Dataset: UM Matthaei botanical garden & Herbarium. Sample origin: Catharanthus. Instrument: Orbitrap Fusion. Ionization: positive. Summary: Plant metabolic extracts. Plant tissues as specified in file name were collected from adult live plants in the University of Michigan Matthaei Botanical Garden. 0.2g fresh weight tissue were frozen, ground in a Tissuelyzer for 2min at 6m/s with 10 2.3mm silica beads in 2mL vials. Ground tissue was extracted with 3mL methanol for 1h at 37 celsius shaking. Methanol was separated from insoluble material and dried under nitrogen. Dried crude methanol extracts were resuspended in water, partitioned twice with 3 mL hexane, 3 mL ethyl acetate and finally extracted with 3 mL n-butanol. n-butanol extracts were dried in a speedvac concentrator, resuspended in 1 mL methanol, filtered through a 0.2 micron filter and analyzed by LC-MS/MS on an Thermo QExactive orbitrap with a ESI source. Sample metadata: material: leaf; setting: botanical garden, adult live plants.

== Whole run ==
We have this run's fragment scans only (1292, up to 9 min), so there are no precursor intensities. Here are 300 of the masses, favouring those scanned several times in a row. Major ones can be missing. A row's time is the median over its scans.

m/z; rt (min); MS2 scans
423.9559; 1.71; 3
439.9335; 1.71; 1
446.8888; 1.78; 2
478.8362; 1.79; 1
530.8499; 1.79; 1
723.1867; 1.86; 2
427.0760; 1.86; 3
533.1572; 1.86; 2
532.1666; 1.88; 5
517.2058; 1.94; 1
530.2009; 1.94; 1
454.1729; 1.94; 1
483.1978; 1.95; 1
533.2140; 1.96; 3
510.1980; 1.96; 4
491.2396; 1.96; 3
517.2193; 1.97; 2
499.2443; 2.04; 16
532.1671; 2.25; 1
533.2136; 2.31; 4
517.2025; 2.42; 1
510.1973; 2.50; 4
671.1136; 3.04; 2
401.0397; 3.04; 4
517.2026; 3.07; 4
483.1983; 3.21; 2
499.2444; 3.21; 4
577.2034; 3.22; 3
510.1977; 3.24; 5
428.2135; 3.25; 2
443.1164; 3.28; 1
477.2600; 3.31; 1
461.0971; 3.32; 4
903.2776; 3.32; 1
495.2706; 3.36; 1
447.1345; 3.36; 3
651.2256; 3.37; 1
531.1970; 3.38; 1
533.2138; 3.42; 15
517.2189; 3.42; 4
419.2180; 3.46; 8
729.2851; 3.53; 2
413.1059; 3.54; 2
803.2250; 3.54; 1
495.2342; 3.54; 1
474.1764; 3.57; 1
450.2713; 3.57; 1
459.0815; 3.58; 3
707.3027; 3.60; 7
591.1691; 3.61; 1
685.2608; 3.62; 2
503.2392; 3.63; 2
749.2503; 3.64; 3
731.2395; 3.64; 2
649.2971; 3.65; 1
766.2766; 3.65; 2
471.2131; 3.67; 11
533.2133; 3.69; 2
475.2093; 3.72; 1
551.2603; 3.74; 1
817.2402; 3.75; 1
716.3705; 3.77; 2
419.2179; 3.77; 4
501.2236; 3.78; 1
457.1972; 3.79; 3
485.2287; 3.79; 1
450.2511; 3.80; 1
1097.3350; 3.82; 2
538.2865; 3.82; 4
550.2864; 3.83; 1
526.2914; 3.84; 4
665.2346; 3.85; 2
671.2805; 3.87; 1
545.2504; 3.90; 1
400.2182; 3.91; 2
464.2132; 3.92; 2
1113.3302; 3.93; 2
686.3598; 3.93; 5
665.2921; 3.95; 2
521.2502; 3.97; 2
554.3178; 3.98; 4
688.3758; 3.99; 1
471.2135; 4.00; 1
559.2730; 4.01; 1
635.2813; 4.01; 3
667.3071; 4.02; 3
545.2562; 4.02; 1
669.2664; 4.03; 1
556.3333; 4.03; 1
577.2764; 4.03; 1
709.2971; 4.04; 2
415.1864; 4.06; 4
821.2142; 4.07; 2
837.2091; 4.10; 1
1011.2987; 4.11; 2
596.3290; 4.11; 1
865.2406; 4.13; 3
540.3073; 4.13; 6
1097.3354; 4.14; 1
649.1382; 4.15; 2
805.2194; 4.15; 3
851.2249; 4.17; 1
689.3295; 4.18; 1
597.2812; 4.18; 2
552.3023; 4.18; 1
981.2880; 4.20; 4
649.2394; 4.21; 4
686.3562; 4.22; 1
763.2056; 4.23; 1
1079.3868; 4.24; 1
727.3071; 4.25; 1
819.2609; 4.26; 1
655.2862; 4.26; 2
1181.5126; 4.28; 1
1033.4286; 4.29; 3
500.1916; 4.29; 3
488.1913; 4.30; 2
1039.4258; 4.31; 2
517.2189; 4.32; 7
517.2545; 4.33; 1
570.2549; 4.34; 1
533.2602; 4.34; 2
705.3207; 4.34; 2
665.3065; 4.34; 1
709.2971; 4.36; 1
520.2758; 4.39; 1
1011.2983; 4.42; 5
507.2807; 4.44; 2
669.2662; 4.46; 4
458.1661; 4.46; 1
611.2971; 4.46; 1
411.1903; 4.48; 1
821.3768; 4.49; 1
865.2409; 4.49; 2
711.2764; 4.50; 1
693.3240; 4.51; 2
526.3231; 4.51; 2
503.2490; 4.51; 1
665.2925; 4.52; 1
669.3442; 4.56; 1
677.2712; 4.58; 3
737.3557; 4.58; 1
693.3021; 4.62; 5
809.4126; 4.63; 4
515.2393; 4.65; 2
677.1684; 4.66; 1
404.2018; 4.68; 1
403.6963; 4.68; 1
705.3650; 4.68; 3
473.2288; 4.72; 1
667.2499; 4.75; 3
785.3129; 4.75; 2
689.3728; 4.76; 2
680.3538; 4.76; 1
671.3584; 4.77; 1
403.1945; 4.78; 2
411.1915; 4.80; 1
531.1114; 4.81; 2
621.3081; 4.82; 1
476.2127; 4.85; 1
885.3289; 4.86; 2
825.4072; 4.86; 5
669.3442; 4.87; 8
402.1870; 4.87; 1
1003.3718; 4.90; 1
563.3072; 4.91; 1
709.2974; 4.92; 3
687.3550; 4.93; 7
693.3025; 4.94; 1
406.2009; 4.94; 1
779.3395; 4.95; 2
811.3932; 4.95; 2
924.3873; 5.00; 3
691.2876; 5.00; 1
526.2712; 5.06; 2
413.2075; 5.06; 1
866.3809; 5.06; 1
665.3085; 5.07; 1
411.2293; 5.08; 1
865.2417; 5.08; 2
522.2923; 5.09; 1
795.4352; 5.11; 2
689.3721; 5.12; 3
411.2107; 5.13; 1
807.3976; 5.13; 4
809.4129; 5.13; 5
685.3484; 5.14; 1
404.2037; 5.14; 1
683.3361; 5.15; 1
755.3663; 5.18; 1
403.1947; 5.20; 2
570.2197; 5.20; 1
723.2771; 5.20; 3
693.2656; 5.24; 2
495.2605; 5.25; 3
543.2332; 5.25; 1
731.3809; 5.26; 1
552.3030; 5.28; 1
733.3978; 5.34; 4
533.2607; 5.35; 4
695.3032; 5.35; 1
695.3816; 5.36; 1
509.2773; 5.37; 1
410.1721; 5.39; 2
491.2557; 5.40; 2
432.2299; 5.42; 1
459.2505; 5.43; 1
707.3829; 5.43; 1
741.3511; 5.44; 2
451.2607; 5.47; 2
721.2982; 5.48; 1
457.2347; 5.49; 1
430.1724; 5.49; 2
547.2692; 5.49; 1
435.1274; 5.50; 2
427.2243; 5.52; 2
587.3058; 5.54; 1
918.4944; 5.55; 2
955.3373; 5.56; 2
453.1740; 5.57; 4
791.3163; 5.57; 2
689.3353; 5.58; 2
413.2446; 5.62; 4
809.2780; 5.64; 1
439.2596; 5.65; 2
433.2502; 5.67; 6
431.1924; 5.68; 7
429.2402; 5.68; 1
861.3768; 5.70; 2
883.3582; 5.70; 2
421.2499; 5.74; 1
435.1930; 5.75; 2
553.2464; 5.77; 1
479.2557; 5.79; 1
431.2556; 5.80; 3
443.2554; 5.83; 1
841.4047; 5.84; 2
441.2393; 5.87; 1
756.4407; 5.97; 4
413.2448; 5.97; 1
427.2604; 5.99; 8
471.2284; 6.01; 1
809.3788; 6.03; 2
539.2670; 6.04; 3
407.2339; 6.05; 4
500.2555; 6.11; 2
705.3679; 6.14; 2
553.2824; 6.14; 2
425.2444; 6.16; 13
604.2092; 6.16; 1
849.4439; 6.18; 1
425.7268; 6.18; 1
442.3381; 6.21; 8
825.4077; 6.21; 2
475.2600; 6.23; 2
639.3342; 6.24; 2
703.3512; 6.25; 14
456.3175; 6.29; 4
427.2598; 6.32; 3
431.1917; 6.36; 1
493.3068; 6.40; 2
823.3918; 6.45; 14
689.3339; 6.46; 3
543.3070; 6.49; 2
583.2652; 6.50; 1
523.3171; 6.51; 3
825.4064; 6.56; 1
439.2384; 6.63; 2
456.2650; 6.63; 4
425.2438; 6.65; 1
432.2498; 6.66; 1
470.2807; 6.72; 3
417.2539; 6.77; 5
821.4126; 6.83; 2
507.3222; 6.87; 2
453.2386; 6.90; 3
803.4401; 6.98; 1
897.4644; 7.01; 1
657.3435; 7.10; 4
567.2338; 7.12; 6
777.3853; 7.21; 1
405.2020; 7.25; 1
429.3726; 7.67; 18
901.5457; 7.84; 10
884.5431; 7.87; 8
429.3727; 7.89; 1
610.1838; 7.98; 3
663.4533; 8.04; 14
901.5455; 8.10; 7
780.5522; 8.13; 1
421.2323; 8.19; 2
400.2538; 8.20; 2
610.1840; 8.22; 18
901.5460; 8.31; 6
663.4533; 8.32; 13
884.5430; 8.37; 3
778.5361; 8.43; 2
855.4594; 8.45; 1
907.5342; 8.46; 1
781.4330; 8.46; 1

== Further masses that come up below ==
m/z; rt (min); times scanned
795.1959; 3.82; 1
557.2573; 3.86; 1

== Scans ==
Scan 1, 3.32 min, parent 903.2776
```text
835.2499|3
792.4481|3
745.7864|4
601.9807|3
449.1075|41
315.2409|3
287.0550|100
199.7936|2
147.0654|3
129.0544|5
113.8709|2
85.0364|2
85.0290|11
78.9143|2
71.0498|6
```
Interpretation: Assigned ions: 449.1075 C21H21O11+, 287.0550 C15H11O6+, 147.0654 C6H11O4+, 129.0544 C6H9O3+, 85.0290 C4H5O2+. [M+H]+ of C39H50O24; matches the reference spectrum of CC1OC(OCC2OC(Oc3c(-c4ccc(O)cc4)oc4cc(OC5OC(CO)C(O)C(O)C5OC5OC(C)C(O)C(O)C5O)cc(O)c4c3=O)C(O)C(O)C2O)C(O)C(O)C1O. A positional isomer or stereoisomer could give the same spectrum. (Flavonoids)

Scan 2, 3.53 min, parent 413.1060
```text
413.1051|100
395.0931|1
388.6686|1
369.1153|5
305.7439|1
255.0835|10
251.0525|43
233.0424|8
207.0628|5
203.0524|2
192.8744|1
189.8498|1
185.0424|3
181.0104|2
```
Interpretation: Fragments: 255.0835 C10H16NaO6+, 251.0525 C10H12NaO6+, 233.0424 C10H10NaO5+. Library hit: Secologanoside 7-methyl ester; C16H22O11; [M+Na]+; C1(C=C)C(OC2OC(CO)C(O)C(O)C2O)OC=C(C(=O)O)C1CC(=O)O. Stereochemistry is not determined.

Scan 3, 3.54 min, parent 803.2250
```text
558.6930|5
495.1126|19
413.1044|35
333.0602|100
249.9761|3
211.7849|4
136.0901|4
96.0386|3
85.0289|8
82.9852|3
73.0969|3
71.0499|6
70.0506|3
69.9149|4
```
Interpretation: Appears at about the same time as scan 2, and together they fit one molecule, C16H22O11, as [M+Na]+ there and [2M+Na]+ here. From this scan alone: [M+H]+ of C34H42O22; a weak lead is Laricitrin 3-rutinoside-7-glucoside, COc1cc(-c2oc3cc(OC4OC(CO)C(O)C(O)C4O)cc(O)c3c(=O)c2OC2OC(COC3OC(C)C(O)C(O)C3O)C(O)C(O)C2O)cc(O)c1O or something close to it. (p = 0.52) Likely class: Flavonoids.

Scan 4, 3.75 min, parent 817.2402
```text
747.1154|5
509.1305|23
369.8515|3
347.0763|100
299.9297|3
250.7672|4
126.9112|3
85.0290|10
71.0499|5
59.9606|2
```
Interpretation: Peaks explained: 509.1305 C23H25O13+, 347.0763 C17H15O8+, 85.0290 C4H5O2+. [M+H]+ of C35H44O22; a weak lead is Syringetin 3-rutinoside-7-glucoside, COc1cc(-c2oc3cc(OC4OC(CO)C(O)C(O)C4O)cc(O)c3c(=O)c2OC2OC(COC3OC(C)C(O)C(O)C3O)C(O)C(O)C2O)cc(OC)c1O or something close to it. (p = 0.52) Likely class: Flavonoids.

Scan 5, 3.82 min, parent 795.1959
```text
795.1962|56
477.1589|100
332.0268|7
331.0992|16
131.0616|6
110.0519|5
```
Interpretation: [M+Na]+ of C33H40O21; a weak lead is Myricetin 3-(2G-rhamnosylrutinoside), CC1OC(OCC2OC(Oc3c(-c4cc(O)c(O)c(O)c4)oc4cc(O)cc(O)c4c3=O)C(OC3OC(C)C(O)C(O)C3O)C(O)C2O)C(O)C(O)C1O or something close to it. (p = 0.51). Likely class: Flavonoids.
Structure candidates for C33H40O21 [M+Na]+, most likely first:
- 0.37 Myricetin 3-(2G-rhamnosylrutinoside), CC1OC(OCC2OC(Oc3c(-c4cc(O)c(O)c(O)c4)oc4cc(O)cc(O)c4c3=O)C(OC3OC(C)C(O)C(O)C3O)C(O)C2O)C(O)C(O)C1O
- 0.05 CC1OC(OC2C(Oc3c(-c4ccc(O)c(O)c4)oc4cc(OC5OC(CO)C(O)C(O)C5O)cc(O)c4c3=O)OC(CO)C(O)C2O)C(O)C(O)C1O
- 0.58 something else

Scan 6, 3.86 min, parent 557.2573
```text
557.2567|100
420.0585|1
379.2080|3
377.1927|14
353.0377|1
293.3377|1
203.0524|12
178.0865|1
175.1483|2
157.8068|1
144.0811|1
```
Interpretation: Neutral losses: C6H12O6 to 377.1927. Peaks explained: 379.2080 C19H32NaO6+, 377.1927 C19H30NaO6+, 203.0524 C6H12NaO6+, 175.1483 C13H19+. [M+Na]+ of C25H42O12; a weak lead is CC1=C(C=CC(C)OC2OC(CO)C(O)C(O)C2O)C(C)(C)CC(OC2OC(CO)C(O)C(O)C2O)C1 or something close to it. (p = 0.60) Likely class: Prenol lipids.

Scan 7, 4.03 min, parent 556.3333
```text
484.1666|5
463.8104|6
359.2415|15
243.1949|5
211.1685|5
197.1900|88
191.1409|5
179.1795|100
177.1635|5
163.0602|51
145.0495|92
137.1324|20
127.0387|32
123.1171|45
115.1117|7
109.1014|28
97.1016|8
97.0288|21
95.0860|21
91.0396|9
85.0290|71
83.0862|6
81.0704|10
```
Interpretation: Assigned ions: 197.1900 C13H25O+, 179.1795 C13H23+, 163.0602 C6H11O5+, 145.0495 C6H9O4+, 123.1171 C9H15+, 85.0290 C4H5O2+. [M+NH4]+ of C25H46O12; a weak lead is CC(CCC1C(C)CC(OC2OC(CO)C(O)C(O)C2O)CC1(C)C)OC1OC(CO)C(O)C(O)C1O or something close to it. (p = 0.51)

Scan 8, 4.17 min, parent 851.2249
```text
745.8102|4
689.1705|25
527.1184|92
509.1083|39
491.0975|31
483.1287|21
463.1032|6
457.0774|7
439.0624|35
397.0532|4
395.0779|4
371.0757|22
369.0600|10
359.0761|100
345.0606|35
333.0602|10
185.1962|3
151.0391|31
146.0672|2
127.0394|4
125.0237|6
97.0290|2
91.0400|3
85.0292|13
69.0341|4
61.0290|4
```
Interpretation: Neutral losses: C6H10O5 to 689.1705, C12H20O10 to 527.1184. [M+Na]+ of C36H44O22; a weak lead is CC(=O)OCC1=CC(O)C2C(C(=O)OC3C(OC4OC=C5C(=O)OC6C=C(COC(C)=O)C4C56)OC(CO)C(O)C3O)=COC(OC3OC(CO)C(O)C(O)C3O)C12 or something close to it. (p = 0.52). Likely class: Organooxygen compounds. A better scan would help confirm this.
Structure candidates for C36H44O22 [M+Na]+, most likely first:
- 0.32 CC(=O)OCC1=CC(O)C2C(C(=O)OC3C(OC4OC=C5C(=O)OC6C=C(COC(C)=O)C4C56)OC(CO)C(O)C3O)=COC(OC3OC(CO)C(O)C(O)C3O)C12
- 0.16 CC(=O)OCC1=CC(O)C2C(C(=O)OCC3OC(OC4OC=C5C(=O)OC6C=C(COC(C)=O)C4C56)C(O)C(O)C3O)=COC(OC3OC(CO)C(O)C(O)C3O)C12
- 0.03 CC(=O)OCC1=CC(O)C2C(C(=O)OC3C(O)C(CO)OC(OC4OC=C5C(=O)OC6C=C(COC(C)=O)C4C56)C3O)=COC(OC3OC(CO)C(O)C(O)C3O)C12 (in silico)
- 0.49 something else

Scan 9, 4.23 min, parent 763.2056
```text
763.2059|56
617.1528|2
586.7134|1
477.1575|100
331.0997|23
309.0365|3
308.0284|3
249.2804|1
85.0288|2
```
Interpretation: Assigned product ions: 477.1575 C18H30NaO13+, 331.0997 C12H20NaO9+. [M+Na]+ of C33H40O19: Clitorin, CC1OC(OCC2OC(Oc3c(-c4ccc(O)cc4)oc4cc(O)cc(O)c4c3=O)C(OC3OC(C)C(O)C(O)C3O)C(O)C2O)C(O)C(O)C1O, or an isomer much like it. (p = 0.97). Likely class: Flavonoids.
Structure candidates for C33H40O19 [M+Na]+, most likely first:
- 0.22 Clitorin, CC1OC(OCC2OC(Oc3c(-c4ccc(O)cc4)oc4cc(O)cc(O)c4c3=O)C(OC3OC(C)C(O)C(O)C3O)C(O)C2O)C(O)C(O)C1O
- 0.09 CC1OC(OCC2OC(Oc3c(-c4ccc(O)cc4)oc4cc(O)cc(O)c4c3=O)C(O)C(OC3OC(C)C(O)C(O)C3O)C2O)C(O)C(O)C1O
- 0.69 something else

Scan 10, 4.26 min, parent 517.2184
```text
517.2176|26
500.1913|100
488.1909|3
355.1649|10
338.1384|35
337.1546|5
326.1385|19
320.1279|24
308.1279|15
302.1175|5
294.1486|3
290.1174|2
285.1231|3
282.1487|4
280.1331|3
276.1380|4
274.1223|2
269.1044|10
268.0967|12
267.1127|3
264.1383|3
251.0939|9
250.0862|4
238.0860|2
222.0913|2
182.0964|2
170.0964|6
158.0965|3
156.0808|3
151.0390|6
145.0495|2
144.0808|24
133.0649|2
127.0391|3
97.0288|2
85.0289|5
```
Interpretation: Neutral losses: NH3 to 500.1913. Fragment formulas: 500.1913 C26H30NO9+, 338.1384 C20H20NO4+, 326.1385 C19H20NO4+, 320.1279 C20H18NO3+, 308.1279 C19H18NO3+, 144.0808 C10H10N+. [M+H]+ of C26H32N2O9; probably Strictosidinic acid, C=CC1C(OC2OC(CO)C(O)C(O)C2O)OC=C(C(=O)O)C1CC1NCCc2c1[nH]c1ccccc21 or a near isomer. (p = 0.86)

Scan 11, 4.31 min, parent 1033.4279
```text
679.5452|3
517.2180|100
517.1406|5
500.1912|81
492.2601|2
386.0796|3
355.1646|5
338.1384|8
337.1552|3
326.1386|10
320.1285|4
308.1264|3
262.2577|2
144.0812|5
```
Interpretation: Elutes with scan 10, and the two masses fit one molecule, C26H32N2O9, as [M+H]+ there and [2M+H]+ here. [2M+H]+ of C26H32N2O9; probably Strictosidinic acid, C=CC1C(OC2OC(CO)C(O)C(O)C2O)OC=C(C(=O)O)C1CC1NCCc2c1[nH]c1ccccc21 or a near isomer. This ion alone may not settle the call. (p = 0.78)

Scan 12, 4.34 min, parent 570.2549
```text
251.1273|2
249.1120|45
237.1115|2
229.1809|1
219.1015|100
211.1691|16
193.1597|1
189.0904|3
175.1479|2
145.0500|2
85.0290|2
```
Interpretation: Peaks explained: 249.1120 C14H17O4+, 219.1015 C13H15O3+, 211.1691 C13H23O2+. [M+NH4]+ of C27H36O12; a weak lead is 5'-Methoxyisolariciresinol 3alpha-O-beta-glucopyranoside, COc1cc2c(cc1O)C(c1cc(OC)c(O)c(OC)c1)C(COC1OC(CO)C(O)C(O)C1O)C(CO)C2 or something close to it. (p = 0.52) Likely class: Lignan glycosides.

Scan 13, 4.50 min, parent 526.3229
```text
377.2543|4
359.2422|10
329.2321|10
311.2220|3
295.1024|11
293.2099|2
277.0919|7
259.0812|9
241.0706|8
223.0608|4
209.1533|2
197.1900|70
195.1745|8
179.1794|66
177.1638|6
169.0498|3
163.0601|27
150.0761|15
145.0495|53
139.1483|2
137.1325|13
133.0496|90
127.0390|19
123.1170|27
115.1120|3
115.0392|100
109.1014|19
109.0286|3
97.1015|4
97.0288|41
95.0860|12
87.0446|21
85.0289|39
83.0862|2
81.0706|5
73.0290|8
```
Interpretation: Assigned ions: 133.0496 C5H9O4+, 115.0392 C5H7O3+. [M+NH4]+ of C24H44O11; a weak lead is CC(O)CCC1C(C)CC(OC2OC(COC3OCC(O)(CO)C3O)C(O)C(O)C2O)CC1(C)C or something close to it. (p = 0.51)

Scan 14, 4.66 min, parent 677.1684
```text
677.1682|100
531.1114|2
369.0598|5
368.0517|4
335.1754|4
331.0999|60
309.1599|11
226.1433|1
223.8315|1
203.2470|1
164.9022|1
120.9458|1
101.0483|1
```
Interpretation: [M+Na]+ of C29H34O17; a weak lead is Monoxerutin, CC1OC(OCC2OC(Oc3c(-c4ccc(O)c(O)c4)oc4cc(OCCO)cc(O)c4c3=O)C(O)C(O)C2O)C(O)C(O)C1O or something close to it. (p = 0.52).
Structure candidates for C29H34O17 [M+Na]+, most likely first:
- 0.37 Monoxerutin, CC1OC(OCC2OC(Oc3c(-c4ccc(O)c(O)c4)oc4cc(OCCO)cc(O)c4c3=O)C(O)C(O)C2O)C(O)C(O)C1O
- 0.10 CC1OC(OCC2OC(Oc3c(-c4ccc(OCCO)c(O)c4)oc4cc(O)cc(O)c4c3=O)C(O)C(O)C2O)C(O)C(O)C1O
- 0.08 CC1OC(OCC2OC(Oc3c(-c4ccc(O)c(OCCO)c4)oc4cc(O)cc(O)c4c3=O)C(O)C(O)C2O)C(O)C(O)C1O
- 0.07 COc1cc(-c2oc3cc(O)cc(O)c3c(=O)c2OC2OC(COC3OC(C)C(O)C(O)C3O)C(O)C(O)C2O)cc(OC)c1O
- 0.38 something else

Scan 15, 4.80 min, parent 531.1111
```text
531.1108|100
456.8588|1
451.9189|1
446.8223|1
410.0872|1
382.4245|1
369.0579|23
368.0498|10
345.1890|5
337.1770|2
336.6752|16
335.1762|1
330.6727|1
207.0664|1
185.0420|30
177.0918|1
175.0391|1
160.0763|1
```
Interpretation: Neutral losses: C6H10O5 to 369.0579. Fragment formulas: 369.0579 C17H14NaO8+, 185.0420 C6H10NaO5+. [M+Na]+ of C23H24O13; probably Syringetin-3-O-glucoside, COc1cc(-c2oc3cc(O)cc(O)c3c(=O)c2OC2OC(CO)C(O)C(O)C2O)cc(OC)c1O or a near isomer. (p = 0.80). Likely class: Flavonoids.
Structure candidates for C23H24O13 [M+Na]+, most likely first:
- 0.07 Syringetin-3-O-glucoside, COc1cc(-c2oc3cc(O)cc(O)c3c(=O)c2OC2OC(CO)C(O)C(O)C2O)cc(OC)c1O
- 0.04 eupatolitin 3-glucoside, COc1cc2oc(-c3ccc(O)c(O)c3)c(OC3OC(CO)C(O)C(O)C3O)c(=O)c2c(O)c1OC
- 0.89 something else

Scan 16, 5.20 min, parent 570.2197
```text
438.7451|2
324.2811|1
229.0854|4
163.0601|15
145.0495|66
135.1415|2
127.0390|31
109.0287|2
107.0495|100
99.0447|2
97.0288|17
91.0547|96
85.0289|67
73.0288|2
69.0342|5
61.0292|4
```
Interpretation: Assigned ions: 145.0495 C6H9O4+, 127.0390 C6H7O3+, 107.0495 C7H7O+, 97.0288 C5H5O2+, 91.0547 C7H7+, 85.0289 C4H5O2+. [M+NH4]+ of C26H32O13; a weak lead is O=C(OCc1ccccc1)c1ccccc1OC1OC(COC2OC(CO)C(O)C(O)C2O)C(O)C(O)C1O or something close to it. (p = 0.52).
Structure candidates for C26H32O13 [M+NH4]+, most likely first:
- 0.18 O=C(OCc1ccccc1)c1ccccc1OC1OC(COC2OC(CO)C(O)C(O)C2O)C(O)C(O)C1O
- 0.82 something else

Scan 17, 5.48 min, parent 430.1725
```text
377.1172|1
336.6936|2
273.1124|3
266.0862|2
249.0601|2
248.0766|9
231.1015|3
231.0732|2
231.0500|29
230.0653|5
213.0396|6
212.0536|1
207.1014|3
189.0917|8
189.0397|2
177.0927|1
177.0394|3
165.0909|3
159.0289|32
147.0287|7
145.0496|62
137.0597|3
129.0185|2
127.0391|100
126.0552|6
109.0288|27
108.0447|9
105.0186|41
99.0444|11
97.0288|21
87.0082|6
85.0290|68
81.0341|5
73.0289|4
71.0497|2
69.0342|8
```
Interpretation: Fragments: 231.0500 C9H11O7+, 159.0289 C6H7O5+, 145.0496 C6H9O4+, 127.0391 C6H7O3+, 105.0186 C3H5O4+, 85.0290 C4H5O2+. [M+NH4]+ of C19H24O10; a weak lead is C=CCc1ccc(OC2OC(COC(=O)CC(=O)O)C(O)C(O)C2O)c(OC)c1 or something close to it. (p = 0.50).
Structure candidates for C19H24O10 [M+NH4]+, most likely first:
- 0.26 C=CCc1ccc(OC2OC(COC(=O)CC(=O)O)C(O)C(O)C2O)c(OC)c1
- 0.74 something else

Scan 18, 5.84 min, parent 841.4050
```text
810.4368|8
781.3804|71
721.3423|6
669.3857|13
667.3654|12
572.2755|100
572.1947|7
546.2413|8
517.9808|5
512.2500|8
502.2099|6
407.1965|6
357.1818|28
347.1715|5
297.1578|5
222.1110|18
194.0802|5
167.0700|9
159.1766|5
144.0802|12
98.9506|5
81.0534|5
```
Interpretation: Assigned ions: 781.3804 C44H53N4O9+, 572.2755 C33H38N3O6+. [M+H]+ of C46H56N4O11; a weak lead is CCC(=O)C(O)C1CN(C=O)CCc2c([nH]c3ccccc23)C(C(=O)OC)(c2cc3c(cc2OC)N(C)C2C(O)(C(=O)OC)C(OC(C)=O)C4(CC)C=CCN5CCC32C54)C1 or something close to it. (p = 0.51).
Structure candidates for C46H56N4O11 [M+H]+, most likely first:
- 0.33 CCC(=O)C(O)C1CN(C=O)CCc2c([nH]c3ccccc23)C(C(=O)OC)(c2cc3c(cc2OC)N(C)C2C(O)(C(=O)OC)C(OC(C)=O)C4(CC)C=CCN5CCC32C54)C1
- 0.05 CCC1(O)CC2CC(C(=O)OC)(c3cc4c(cc3OC)N(C=O)C3C(O)(C(=O)OC)C(OC(C)=O)C5(CC)C=CCN6CCC43C65)c3[nH]c4ccccc4c3CC[N+]([O-])(C2)C1
- 0.04 CCC1(O)CN2CCc3c([nH]c4ccccc34)C(C(=O)OC)(c3cc4c(cc3OC)N(C=O)C3C(O)(C(=O)OC)C(OC(C)=O)C5(CC)C=CCN6CCC43C65)CC(C2)C1O
- 0.03 CCC(O)CC1CN(C=O)CCc2c([nH]c3ccccc23)C(C(=O)OC)(c2cc3c(cc2OC)N(C=O)C2C(O)(C(=O)OC)C(OC(C)=O)C4(CC)C=CCN5CCC32C54)C1
- 0.55 something else

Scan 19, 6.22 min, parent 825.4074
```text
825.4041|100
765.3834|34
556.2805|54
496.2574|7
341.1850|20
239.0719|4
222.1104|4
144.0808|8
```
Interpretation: Fragments: 765.3834 C44H53N4O8+, 556.2805 C33H38N3O5+, 341.1850 C20H25N2O3+, 144.0808 C10H10N+. C46H56N4O10, [M+H]+: CCC(=O)CC1CN(C=O)CCc2c([nH]c3ccccc23)C(C(=O)OC)(c2cc3c(cc2OC)N(C)C2C(O)(C(=O)OC)C(OC(C)=O)C4(CC)C=CCN5CCC32C54)C1 or an isomer (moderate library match).

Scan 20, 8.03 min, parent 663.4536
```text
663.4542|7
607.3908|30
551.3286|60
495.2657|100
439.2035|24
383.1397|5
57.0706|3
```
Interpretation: Assigned product ions: 551.3286 C34H48O4P+, 495.2657 C30H40O4P+. C42H63O4P, seen as [M+H]+. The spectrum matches Tris(2,4-di-tert-butylphenyl)phosphate, CC(C)(C)c1ccc(OP(=O)(Oc2ccc(C(C)(C)C)cc2C(C)(C)C)Oc2ccc(C(C)(C)C)cc2C(C)(C)C)c(C(C)(C)C)c1 (MSI level 2).

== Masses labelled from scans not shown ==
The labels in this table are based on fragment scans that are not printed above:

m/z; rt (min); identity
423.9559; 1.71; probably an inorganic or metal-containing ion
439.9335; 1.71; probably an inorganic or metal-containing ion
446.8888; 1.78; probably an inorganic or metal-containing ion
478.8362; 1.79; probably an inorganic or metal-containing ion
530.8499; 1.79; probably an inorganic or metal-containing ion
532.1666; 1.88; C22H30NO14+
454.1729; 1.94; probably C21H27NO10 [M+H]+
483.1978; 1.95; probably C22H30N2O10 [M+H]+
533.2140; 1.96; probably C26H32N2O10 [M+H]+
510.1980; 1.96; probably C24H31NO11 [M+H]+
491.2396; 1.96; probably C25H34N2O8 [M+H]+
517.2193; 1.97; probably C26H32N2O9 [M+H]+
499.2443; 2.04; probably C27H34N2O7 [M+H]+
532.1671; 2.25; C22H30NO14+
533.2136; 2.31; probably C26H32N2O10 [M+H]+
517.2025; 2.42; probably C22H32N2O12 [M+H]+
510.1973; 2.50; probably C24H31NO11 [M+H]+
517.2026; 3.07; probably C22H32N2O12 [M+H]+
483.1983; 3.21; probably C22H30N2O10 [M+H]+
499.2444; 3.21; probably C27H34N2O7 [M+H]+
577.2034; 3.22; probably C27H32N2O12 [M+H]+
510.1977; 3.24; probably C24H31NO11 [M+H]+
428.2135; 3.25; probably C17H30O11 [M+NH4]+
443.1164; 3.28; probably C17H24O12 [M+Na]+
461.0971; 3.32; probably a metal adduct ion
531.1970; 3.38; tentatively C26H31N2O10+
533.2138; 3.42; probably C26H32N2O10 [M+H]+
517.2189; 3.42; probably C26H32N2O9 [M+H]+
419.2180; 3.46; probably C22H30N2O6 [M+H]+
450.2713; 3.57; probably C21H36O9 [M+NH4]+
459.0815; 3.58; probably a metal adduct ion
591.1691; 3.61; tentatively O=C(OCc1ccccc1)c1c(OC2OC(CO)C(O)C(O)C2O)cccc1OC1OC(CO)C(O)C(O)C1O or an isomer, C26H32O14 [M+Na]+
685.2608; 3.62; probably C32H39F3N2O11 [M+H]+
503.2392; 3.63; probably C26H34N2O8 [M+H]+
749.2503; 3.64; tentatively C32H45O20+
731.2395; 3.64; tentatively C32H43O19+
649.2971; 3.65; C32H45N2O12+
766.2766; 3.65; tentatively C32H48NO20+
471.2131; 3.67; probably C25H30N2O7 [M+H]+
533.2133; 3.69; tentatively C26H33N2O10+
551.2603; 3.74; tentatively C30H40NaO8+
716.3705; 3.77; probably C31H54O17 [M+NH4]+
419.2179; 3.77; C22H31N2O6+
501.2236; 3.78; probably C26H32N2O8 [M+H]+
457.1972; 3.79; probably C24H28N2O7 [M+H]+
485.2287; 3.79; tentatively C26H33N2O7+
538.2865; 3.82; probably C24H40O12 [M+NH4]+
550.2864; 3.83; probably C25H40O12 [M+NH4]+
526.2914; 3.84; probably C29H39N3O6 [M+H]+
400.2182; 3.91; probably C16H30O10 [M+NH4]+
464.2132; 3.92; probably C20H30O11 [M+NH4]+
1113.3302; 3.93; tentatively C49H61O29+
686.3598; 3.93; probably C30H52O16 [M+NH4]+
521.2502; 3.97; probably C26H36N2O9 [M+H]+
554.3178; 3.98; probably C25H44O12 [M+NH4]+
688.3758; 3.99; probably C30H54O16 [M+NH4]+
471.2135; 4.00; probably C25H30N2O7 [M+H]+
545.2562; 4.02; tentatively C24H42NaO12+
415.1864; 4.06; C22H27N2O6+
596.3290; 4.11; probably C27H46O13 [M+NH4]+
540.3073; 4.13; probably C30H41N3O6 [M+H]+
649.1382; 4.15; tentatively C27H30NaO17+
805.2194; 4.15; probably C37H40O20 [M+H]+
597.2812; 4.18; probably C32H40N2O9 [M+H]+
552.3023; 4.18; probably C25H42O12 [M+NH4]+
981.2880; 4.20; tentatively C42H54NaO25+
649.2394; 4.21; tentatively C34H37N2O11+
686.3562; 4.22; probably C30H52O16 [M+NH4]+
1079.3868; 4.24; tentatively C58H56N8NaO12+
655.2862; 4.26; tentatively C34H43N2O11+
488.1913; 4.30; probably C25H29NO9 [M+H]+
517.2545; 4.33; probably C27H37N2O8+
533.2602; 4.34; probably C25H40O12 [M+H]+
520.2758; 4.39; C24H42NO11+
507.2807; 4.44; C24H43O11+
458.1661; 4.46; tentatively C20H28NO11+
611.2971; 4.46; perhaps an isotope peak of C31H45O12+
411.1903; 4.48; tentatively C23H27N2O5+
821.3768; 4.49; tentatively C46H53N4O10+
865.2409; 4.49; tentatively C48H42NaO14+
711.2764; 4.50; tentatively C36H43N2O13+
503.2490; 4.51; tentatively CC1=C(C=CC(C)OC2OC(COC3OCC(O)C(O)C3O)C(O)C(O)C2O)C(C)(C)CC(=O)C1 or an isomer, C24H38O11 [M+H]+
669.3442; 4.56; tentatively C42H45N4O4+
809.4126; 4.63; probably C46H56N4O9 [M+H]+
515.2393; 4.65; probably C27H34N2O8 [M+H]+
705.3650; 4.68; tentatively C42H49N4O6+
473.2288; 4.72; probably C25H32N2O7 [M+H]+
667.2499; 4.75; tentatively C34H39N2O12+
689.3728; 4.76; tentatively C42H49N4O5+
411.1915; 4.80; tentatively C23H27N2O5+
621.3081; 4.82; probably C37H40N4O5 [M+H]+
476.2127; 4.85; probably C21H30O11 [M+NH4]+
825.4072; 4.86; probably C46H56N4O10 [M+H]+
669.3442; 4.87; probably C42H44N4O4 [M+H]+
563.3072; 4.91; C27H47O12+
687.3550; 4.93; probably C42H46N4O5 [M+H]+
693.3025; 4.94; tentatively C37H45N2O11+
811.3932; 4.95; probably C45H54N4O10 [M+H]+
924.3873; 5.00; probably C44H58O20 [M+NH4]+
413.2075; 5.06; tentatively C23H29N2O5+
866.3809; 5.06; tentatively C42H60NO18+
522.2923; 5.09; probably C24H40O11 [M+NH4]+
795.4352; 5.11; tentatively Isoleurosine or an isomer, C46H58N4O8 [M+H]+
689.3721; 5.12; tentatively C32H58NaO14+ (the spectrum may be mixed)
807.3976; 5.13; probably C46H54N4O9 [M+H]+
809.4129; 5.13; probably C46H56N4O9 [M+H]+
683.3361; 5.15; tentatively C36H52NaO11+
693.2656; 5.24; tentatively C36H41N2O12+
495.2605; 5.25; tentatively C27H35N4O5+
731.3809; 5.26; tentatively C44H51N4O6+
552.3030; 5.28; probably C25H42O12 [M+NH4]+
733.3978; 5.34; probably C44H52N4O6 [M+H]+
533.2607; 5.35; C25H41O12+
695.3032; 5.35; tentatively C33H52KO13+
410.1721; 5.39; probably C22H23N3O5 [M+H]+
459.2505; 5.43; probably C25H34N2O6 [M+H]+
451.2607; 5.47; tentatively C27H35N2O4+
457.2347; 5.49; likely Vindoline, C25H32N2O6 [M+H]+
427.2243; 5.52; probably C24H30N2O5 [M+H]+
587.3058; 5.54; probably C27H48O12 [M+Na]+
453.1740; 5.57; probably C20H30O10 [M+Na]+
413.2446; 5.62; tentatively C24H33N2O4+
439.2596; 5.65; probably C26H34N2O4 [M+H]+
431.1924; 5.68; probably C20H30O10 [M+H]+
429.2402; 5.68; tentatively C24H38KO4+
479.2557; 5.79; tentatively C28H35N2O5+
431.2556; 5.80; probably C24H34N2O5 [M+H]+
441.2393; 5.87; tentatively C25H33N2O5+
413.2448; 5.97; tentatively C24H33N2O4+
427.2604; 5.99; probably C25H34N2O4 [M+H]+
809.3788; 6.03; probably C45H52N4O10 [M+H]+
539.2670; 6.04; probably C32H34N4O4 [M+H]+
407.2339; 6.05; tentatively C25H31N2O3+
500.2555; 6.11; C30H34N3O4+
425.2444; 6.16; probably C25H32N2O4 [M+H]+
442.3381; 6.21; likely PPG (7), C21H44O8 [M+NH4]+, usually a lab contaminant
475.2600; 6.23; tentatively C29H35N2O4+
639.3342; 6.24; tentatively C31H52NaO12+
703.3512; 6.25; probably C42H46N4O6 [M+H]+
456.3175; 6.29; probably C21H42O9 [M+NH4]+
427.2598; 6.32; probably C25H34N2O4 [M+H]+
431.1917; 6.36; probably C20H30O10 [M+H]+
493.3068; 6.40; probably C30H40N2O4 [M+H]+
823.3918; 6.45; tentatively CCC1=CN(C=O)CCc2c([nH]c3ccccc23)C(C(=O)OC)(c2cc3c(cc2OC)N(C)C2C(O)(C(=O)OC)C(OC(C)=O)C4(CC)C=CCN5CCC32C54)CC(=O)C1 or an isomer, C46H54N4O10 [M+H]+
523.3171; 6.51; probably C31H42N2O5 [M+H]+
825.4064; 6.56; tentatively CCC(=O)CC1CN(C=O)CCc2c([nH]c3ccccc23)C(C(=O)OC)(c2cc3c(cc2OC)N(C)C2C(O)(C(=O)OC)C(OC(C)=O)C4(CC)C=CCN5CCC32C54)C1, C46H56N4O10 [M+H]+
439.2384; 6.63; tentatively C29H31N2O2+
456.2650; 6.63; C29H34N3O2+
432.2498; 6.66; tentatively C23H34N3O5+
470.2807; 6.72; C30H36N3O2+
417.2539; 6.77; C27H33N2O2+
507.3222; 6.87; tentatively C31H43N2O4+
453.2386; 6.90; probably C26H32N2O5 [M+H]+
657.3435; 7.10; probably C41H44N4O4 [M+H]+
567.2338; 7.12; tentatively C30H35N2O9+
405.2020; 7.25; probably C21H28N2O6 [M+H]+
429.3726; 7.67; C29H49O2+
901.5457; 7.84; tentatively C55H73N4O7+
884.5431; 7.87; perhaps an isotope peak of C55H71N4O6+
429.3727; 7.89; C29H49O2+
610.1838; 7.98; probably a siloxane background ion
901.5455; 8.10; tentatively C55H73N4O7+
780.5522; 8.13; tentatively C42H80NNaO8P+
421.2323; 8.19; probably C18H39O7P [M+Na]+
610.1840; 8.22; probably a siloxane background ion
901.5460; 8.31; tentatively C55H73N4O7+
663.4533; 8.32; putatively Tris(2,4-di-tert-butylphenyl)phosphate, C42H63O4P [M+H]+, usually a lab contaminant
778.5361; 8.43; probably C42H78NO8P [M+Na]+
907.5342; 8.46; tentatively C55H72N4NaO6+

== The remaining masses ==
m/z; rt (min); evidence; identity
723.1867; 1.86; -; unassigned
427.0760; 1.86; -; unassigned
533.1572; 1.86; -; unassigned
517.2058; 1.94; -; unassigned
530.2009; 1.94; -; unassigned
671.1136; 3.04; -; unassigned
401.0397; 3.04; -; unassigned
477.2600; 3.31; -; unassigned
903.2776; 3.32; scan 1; putatively CC1OC(OCC2OC(Oc3c(-c4ccc(O)cc4)oc4cc(OC5OC(CO)C(O)C(O)C5OC5OC(C)C(O)C(O)C5O)cc(O)c4c3=O)C(O)C(O)C2O)C(O)C(O)C1O or an isomer, C39H50O24 [M+H]+
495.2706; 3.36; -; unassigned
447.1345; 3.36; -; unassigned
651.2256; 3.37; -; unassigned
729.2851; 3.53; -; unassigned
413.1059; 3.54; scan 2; putatively Secologanoside 7-methyl ester or an isomer, C16H22O11 [M+Na]+
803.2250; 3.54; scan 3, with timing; tentatively Laricitrin 3-rutinoside-7-glucoside or an isomer, C34H42O22 [M+H]+, though it may just be [2M+Na]+ of the molecule that gives 413.1059 (putatively Secologanoside 7-methyl ester or an isomer)
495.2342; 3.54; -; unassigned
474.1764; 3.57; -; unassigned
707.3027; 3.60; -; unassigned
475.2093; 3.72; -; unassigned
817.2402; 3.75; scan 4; tentatively Syringetin 3-rutinoside-7-glucoside or an isomer, C35H44O22 [M+H]+
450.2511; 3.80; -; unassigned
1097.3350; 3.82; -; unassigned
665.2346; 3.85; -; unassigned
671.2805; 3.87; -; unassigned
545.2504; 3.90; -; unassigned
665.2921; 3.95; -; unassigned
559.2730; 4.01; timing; probably [M+Na]+ of the molecule that gives 554.3178 (C25H44O12)
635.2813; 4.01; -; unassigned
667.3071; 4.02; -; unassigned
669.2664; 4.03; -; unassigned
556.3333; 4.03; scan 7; tentatively CC(CCC1C(C)CC(OC2OC(CO)C(O)C(O)C2O)CC1(C)C)OC1OC(CO)C(O)C(O)C1O or an isomer, C25H46O12 [M+NH4]+
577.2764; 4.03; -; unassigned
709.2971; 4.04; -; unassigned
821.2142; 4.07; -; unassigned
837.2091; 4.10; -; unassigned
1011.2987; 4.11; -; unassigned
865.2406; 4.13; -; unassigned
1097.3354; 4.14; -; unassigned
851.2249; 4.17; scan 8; tentatively CC(=O)OCC1=CC(O)C2C(C(=O)OC3C(OC4OC=C5C(=O)OC6C=C(COC(C)=O)C4C56)OC(CO)C(O)C3O)=COC(OC3OC(CO)C(O)C(O)C3O)C12 or an isomer, C36H44O22 [M+Na]+
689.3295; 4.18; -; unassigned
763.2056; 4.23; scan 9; Clitorin or an isomer, C33H40O19 [M+Na]+
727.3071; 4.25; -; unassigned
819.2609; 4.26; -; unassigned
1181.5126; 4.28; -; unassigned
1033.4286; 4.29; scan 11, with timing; probably [2M+H]+ of the molecule that gives 517.2189 (likely Strictosidinic acid or an isomer)
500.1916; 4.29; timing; probably [M+H-NH3]+ of the molecule that gives 517.2189 (likely Strictosidinic acid or an isomer)
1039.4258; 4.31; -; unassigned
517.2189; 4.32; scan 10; likely Strictosidinic acid or an isomer, C26H32N2O9 [M+H]+
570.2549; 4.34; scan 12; tentatively 5'-Methoxyisolariciresinol 3alpha-O-beta-glucopyranoside or an isomer, C27H36O12 [M+NH4]+
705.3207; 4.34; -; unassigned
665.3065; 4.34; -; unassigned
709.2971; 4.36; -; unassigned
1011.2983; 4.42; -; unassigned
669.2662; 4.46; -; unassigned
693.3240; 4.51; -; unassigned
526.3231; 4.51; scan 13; tentatively CC(O)CCC1C(C)CC(OC2OC(COC3OCC(O)(CO)C3O)C(O)C(O)C2O)CC1(C)C or an isomer, C24H44O11 [M+NH4]+
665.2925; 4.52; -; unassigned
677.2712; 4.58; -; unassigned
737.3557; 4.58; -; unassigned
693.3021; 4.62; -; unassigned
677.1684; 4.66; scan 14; tentatively Monoxerutin or an isomer, C29H34O17 [M+Na]+
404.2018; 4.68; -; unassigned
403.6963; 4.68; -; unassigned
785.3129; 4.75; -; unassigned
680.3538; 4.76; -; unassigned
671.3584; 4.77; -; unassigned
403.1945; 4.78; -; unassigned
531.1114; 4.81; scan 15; likely Syringetin-3-O-glucoside or an isomer, C23H24O13 [M+Na]+
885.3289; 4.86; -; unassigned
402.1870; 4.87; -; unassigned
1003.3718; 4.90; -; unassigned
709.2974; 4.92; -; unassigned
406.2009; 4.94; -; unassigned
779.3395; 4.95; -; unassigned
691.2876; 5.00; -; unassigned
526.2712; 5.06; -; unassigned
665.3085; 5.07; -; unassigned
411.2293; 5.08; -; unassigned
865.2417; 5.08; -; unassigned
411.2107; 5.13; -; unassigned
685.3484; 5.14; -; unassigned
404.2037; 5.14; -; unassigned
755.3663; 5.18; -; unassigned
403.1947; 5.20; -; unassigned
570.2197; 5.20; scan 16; tentatively O=C(OCc1ccccc1)c1ccccc1OC1OC(COC2OC(CO)C(O)C(O)C2O)C(O)C(O)C1O or an isomer, C26H32O13 [M+NH4]+
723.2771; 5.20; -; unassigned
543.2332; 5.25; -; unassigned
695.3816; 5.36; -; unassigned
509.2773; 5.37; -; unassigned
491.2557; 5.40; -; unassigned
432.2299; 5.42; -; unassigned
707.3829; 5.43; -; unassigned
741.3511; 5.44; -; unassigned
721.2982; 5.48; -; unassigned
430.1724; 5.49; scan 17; tentatively C=CCc1ccc(OC2OC(COC(=O)CC(=O)O)C(O)C(O)C2O)c(OC)c1 or an isomer, C19H24O10 [M+NH4]+
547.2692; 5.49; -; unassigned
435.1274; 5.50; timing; probably [M+Na]+ of the molecule that gives 430.1724 (C19H24O10)
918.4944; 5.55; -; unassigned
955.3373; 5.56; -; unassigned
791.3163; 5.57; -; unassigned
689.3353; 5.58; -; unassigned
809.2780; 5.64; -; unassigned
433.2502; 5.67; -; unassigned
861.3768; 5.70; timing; probably [2M+H]+ of the molecule that gives 431.1924 (C20H30O10)
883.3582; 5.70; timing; probably [2M+Na]+ of the molecule that gives 431.1924 (C20H30O10)
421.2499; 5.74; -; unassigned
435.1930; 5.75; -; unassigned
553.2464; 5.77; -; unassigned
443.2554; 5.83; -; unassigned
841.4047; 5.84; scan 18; tentatively CCC(=O)C(O)C1CN(C=O)CCc2c([nH]c3ccccc23)C(C(=O)OC)(c2cc3c(cc2OC)N(C)C2C(O)(C(=O)OC)C(OC(C)=O)C4(CC)C=CCN5CCC32C54)C1 or an isomer, C46H56N4O11 [M+H]+
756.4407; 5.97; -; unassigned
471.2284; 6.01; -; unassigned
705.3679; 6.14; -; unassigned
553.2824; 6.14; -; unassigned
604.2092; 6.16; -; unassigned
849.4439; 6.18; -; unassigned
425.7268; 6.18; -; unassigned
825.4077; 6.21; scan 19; tentatively CCC(=O)CC1CN(C=O)CCc2c([nH]c3ccccc23)C(C(=O)OC)(c2cc3c(cc2OC)N(C)C2C(O)(C(=O)OC)C(OC(C)=O)C4(CC)C=CCN5CCC32C54)C1 or an isomer, C46H56N4O10 [M+H]+
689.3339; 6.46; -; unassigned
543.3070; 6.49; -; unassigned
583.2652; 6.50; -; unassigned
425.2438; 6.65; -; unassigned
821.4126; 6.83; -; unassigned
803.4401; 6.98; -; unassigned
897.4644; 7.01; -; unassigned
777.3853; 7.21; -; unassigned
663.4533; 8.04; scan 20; putatively Tris(2,4-di-tert-butylphenyl)phosphate, C42H63O4P [M+H]+, usually a lab contaminant
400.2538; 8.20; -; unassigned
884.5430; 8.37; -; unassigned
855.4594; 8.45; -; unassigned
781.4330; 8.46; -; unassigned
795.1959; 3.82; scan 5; tentatively Myricetin 3-(2G-rhamnosylrutinoside) or an isomer, C33H40O21 [M+Na]+
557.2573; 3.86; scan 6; tentatively CC1=C(C=CC(C)OC2OC(CO)C(O)C(O)C2O)C(C)(C)CC(OC2OC(CO)C(O)C(O)C2O)C1 or an isomer, C25H42O12 [M+Na]+

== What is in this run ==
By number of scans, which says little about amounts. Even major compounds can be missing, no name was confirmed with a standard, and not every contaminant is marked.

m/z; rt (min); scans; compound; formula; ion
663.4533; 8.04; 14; putatively Tris(2,4-di-tert-butylphenyl)phosphate, usually a lab contaminant; C42H63O4P; [M+H]+
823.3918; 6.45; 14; tentatively CCC1=CN(C=O)CCc2c([nH]c3ccccc23)C(C(=O)OC)(c2cc3c(cc2OC)N(C)C2C(O)(C(=O)OC)C(OC(C)=O)C4(CC)C=CCN5CCC32C54)CC(=O)C1 or an isomer; C46H54N4O10; [M+H]+
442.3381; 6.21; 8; likely PPG (7), usually a lab contaminant; C21H44O8; [M+NH4]+
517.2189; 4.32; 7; likely Strictosidinic acid or an isomer; C26H32N2O9; [M+H]+
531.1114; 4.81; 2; likely Syringetin-3-O-glucoside or an isomer; C23H24O13; [M+Na]+
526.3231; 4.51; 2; tentatively CC(O)CCC1C(C)CC(OC2OC(COC3OCC(O)(CO)C3O)C(O)C(O)C2O)CC1(C)C or an isomer; C24H44O11; [M+NH4]+
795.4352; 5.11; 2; tentatively Isoleurosine or an isomer; C46H58N4O8; [M+H]+
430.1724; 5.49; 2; tentatively C=CCc1ccc(OC2OC(COC(=O)CC(=O)O)C(O)C(O)C2O)c(OC)c1 or an isomer; C19H24O10; [M+NH4]+
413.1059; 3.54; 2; putatively Secologanoside 7-methyl ester or an isomer; C16H22O11; [M+Na]+
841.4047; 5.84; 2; tentatively CCC(=O)C(O)C1CN(C=O)CCc2c([nH]c3ccccc23)C(C(=O)OC)(c2cc3c(cc2OC)N(C)C2C(O)(C(=O)OC)C(OC(C)=O)C4(CC)C=CCN5CCC32C54)C1 or an isomer; C46H56N4O11; [M+H]+
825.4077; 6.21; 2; tentatively CCC(=O)CC1CN(C=O)CCc2c([nH]c3ccccc23)C(C(=O)OC)(c2cc3c(cc2OC)N(C)C2C(O)(C(=O)OC)C(OC(C)=O)C4(CC)C=CCN5CCC32C54)C1 or an isomer; C46H56N4O10; [M+H]+
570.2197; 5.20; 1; tentatively O=C(OCc1ccccc1)c1ccccc1OC1OC(COC2OC(CO)C(O)C(O)C2O)C(O)C(O)C1O or an isomer; C26H32O13; [M+NH4]+
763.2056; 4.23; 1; Clitorin or an isomer; C33H40O19; [M+Na]+
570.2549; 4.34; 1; tentatively 5'-Methoxyisolariciresinol 3alpha-O-beta-glucopyranoside or an isomer; C27H36O12; [M+NH4]+
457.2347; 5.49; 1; likely Vindoline; C25H32N2O6; [M+H]+
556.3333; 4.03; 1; tentatively CC(CCC1C(C)CC(OC2OC(CO)C(O)C(O)C2O)CC1(C)C)OC1OC(CO)C(O)C(O)C1O or an isomer; C25H46O12; [M+NH4]+
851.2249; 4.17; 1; tentatively CC(=O)OCC1=CC(O)C2C(C(=O)OC3C(OC4OC=C5C(=O)OC6C=C(COC(C)=O)C4C56)OC(CO)C(O)C3O)=COC(OC3OC(CO)C(O)C(O)C3O)C12 or an isomer; C36H44O22; [M+Na]+
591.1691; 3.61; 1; tentatively O=C(OCc1ccccc1)c1c(OC2OC(CO)C(O)C(O)C2O)cccc1OC1OC(CO)C(O)C(O)C1O or an isomer; C26H32O14; [M+Na]+
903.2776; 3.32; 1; putatively CC1OC(OCC2OC(Oc3c(-c4ccc(O)cc4)oc4cc(OC5OC(CO)C(O)C(O)C5OC5OC(C)C(O)C(O)C5O)cc(O)c4c3=O)C(O)C(O)C2O)C(O)C(O)C1O or an isomer; C39H50O24; [M+H]+
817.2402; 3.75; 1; tentatively Syringetin 3-rutinoside-7-glucoside or an isomer; C35H44O22; [M+H]+
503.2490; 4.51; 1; tentatively CC1=C(C=CC(C)OC2OC(COC3OCC(O)C(O)C3O)C(O)C(O)C2O)C(C)(C)CC(=O)C1 or an isomer; C24H38O11; [M+H]+
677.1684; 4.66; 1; tentatively Monoxerutin or an isomer; C29H34O17; [M+Na]+
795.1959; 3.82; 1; tentatively Myricetin 3-(2G-rhamnosylrutinoside) or an isomer; C33H40O21; [M+Na]+
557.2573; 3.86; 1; tentatively CC1=C(C=CC(C)OC2OC(CO)C(O)C(O)C2O)C(C)(C)CC(OC2OC(CO)C(O)C(O)C2O)C1 or an isomer; C25H42O12; [M+Na]+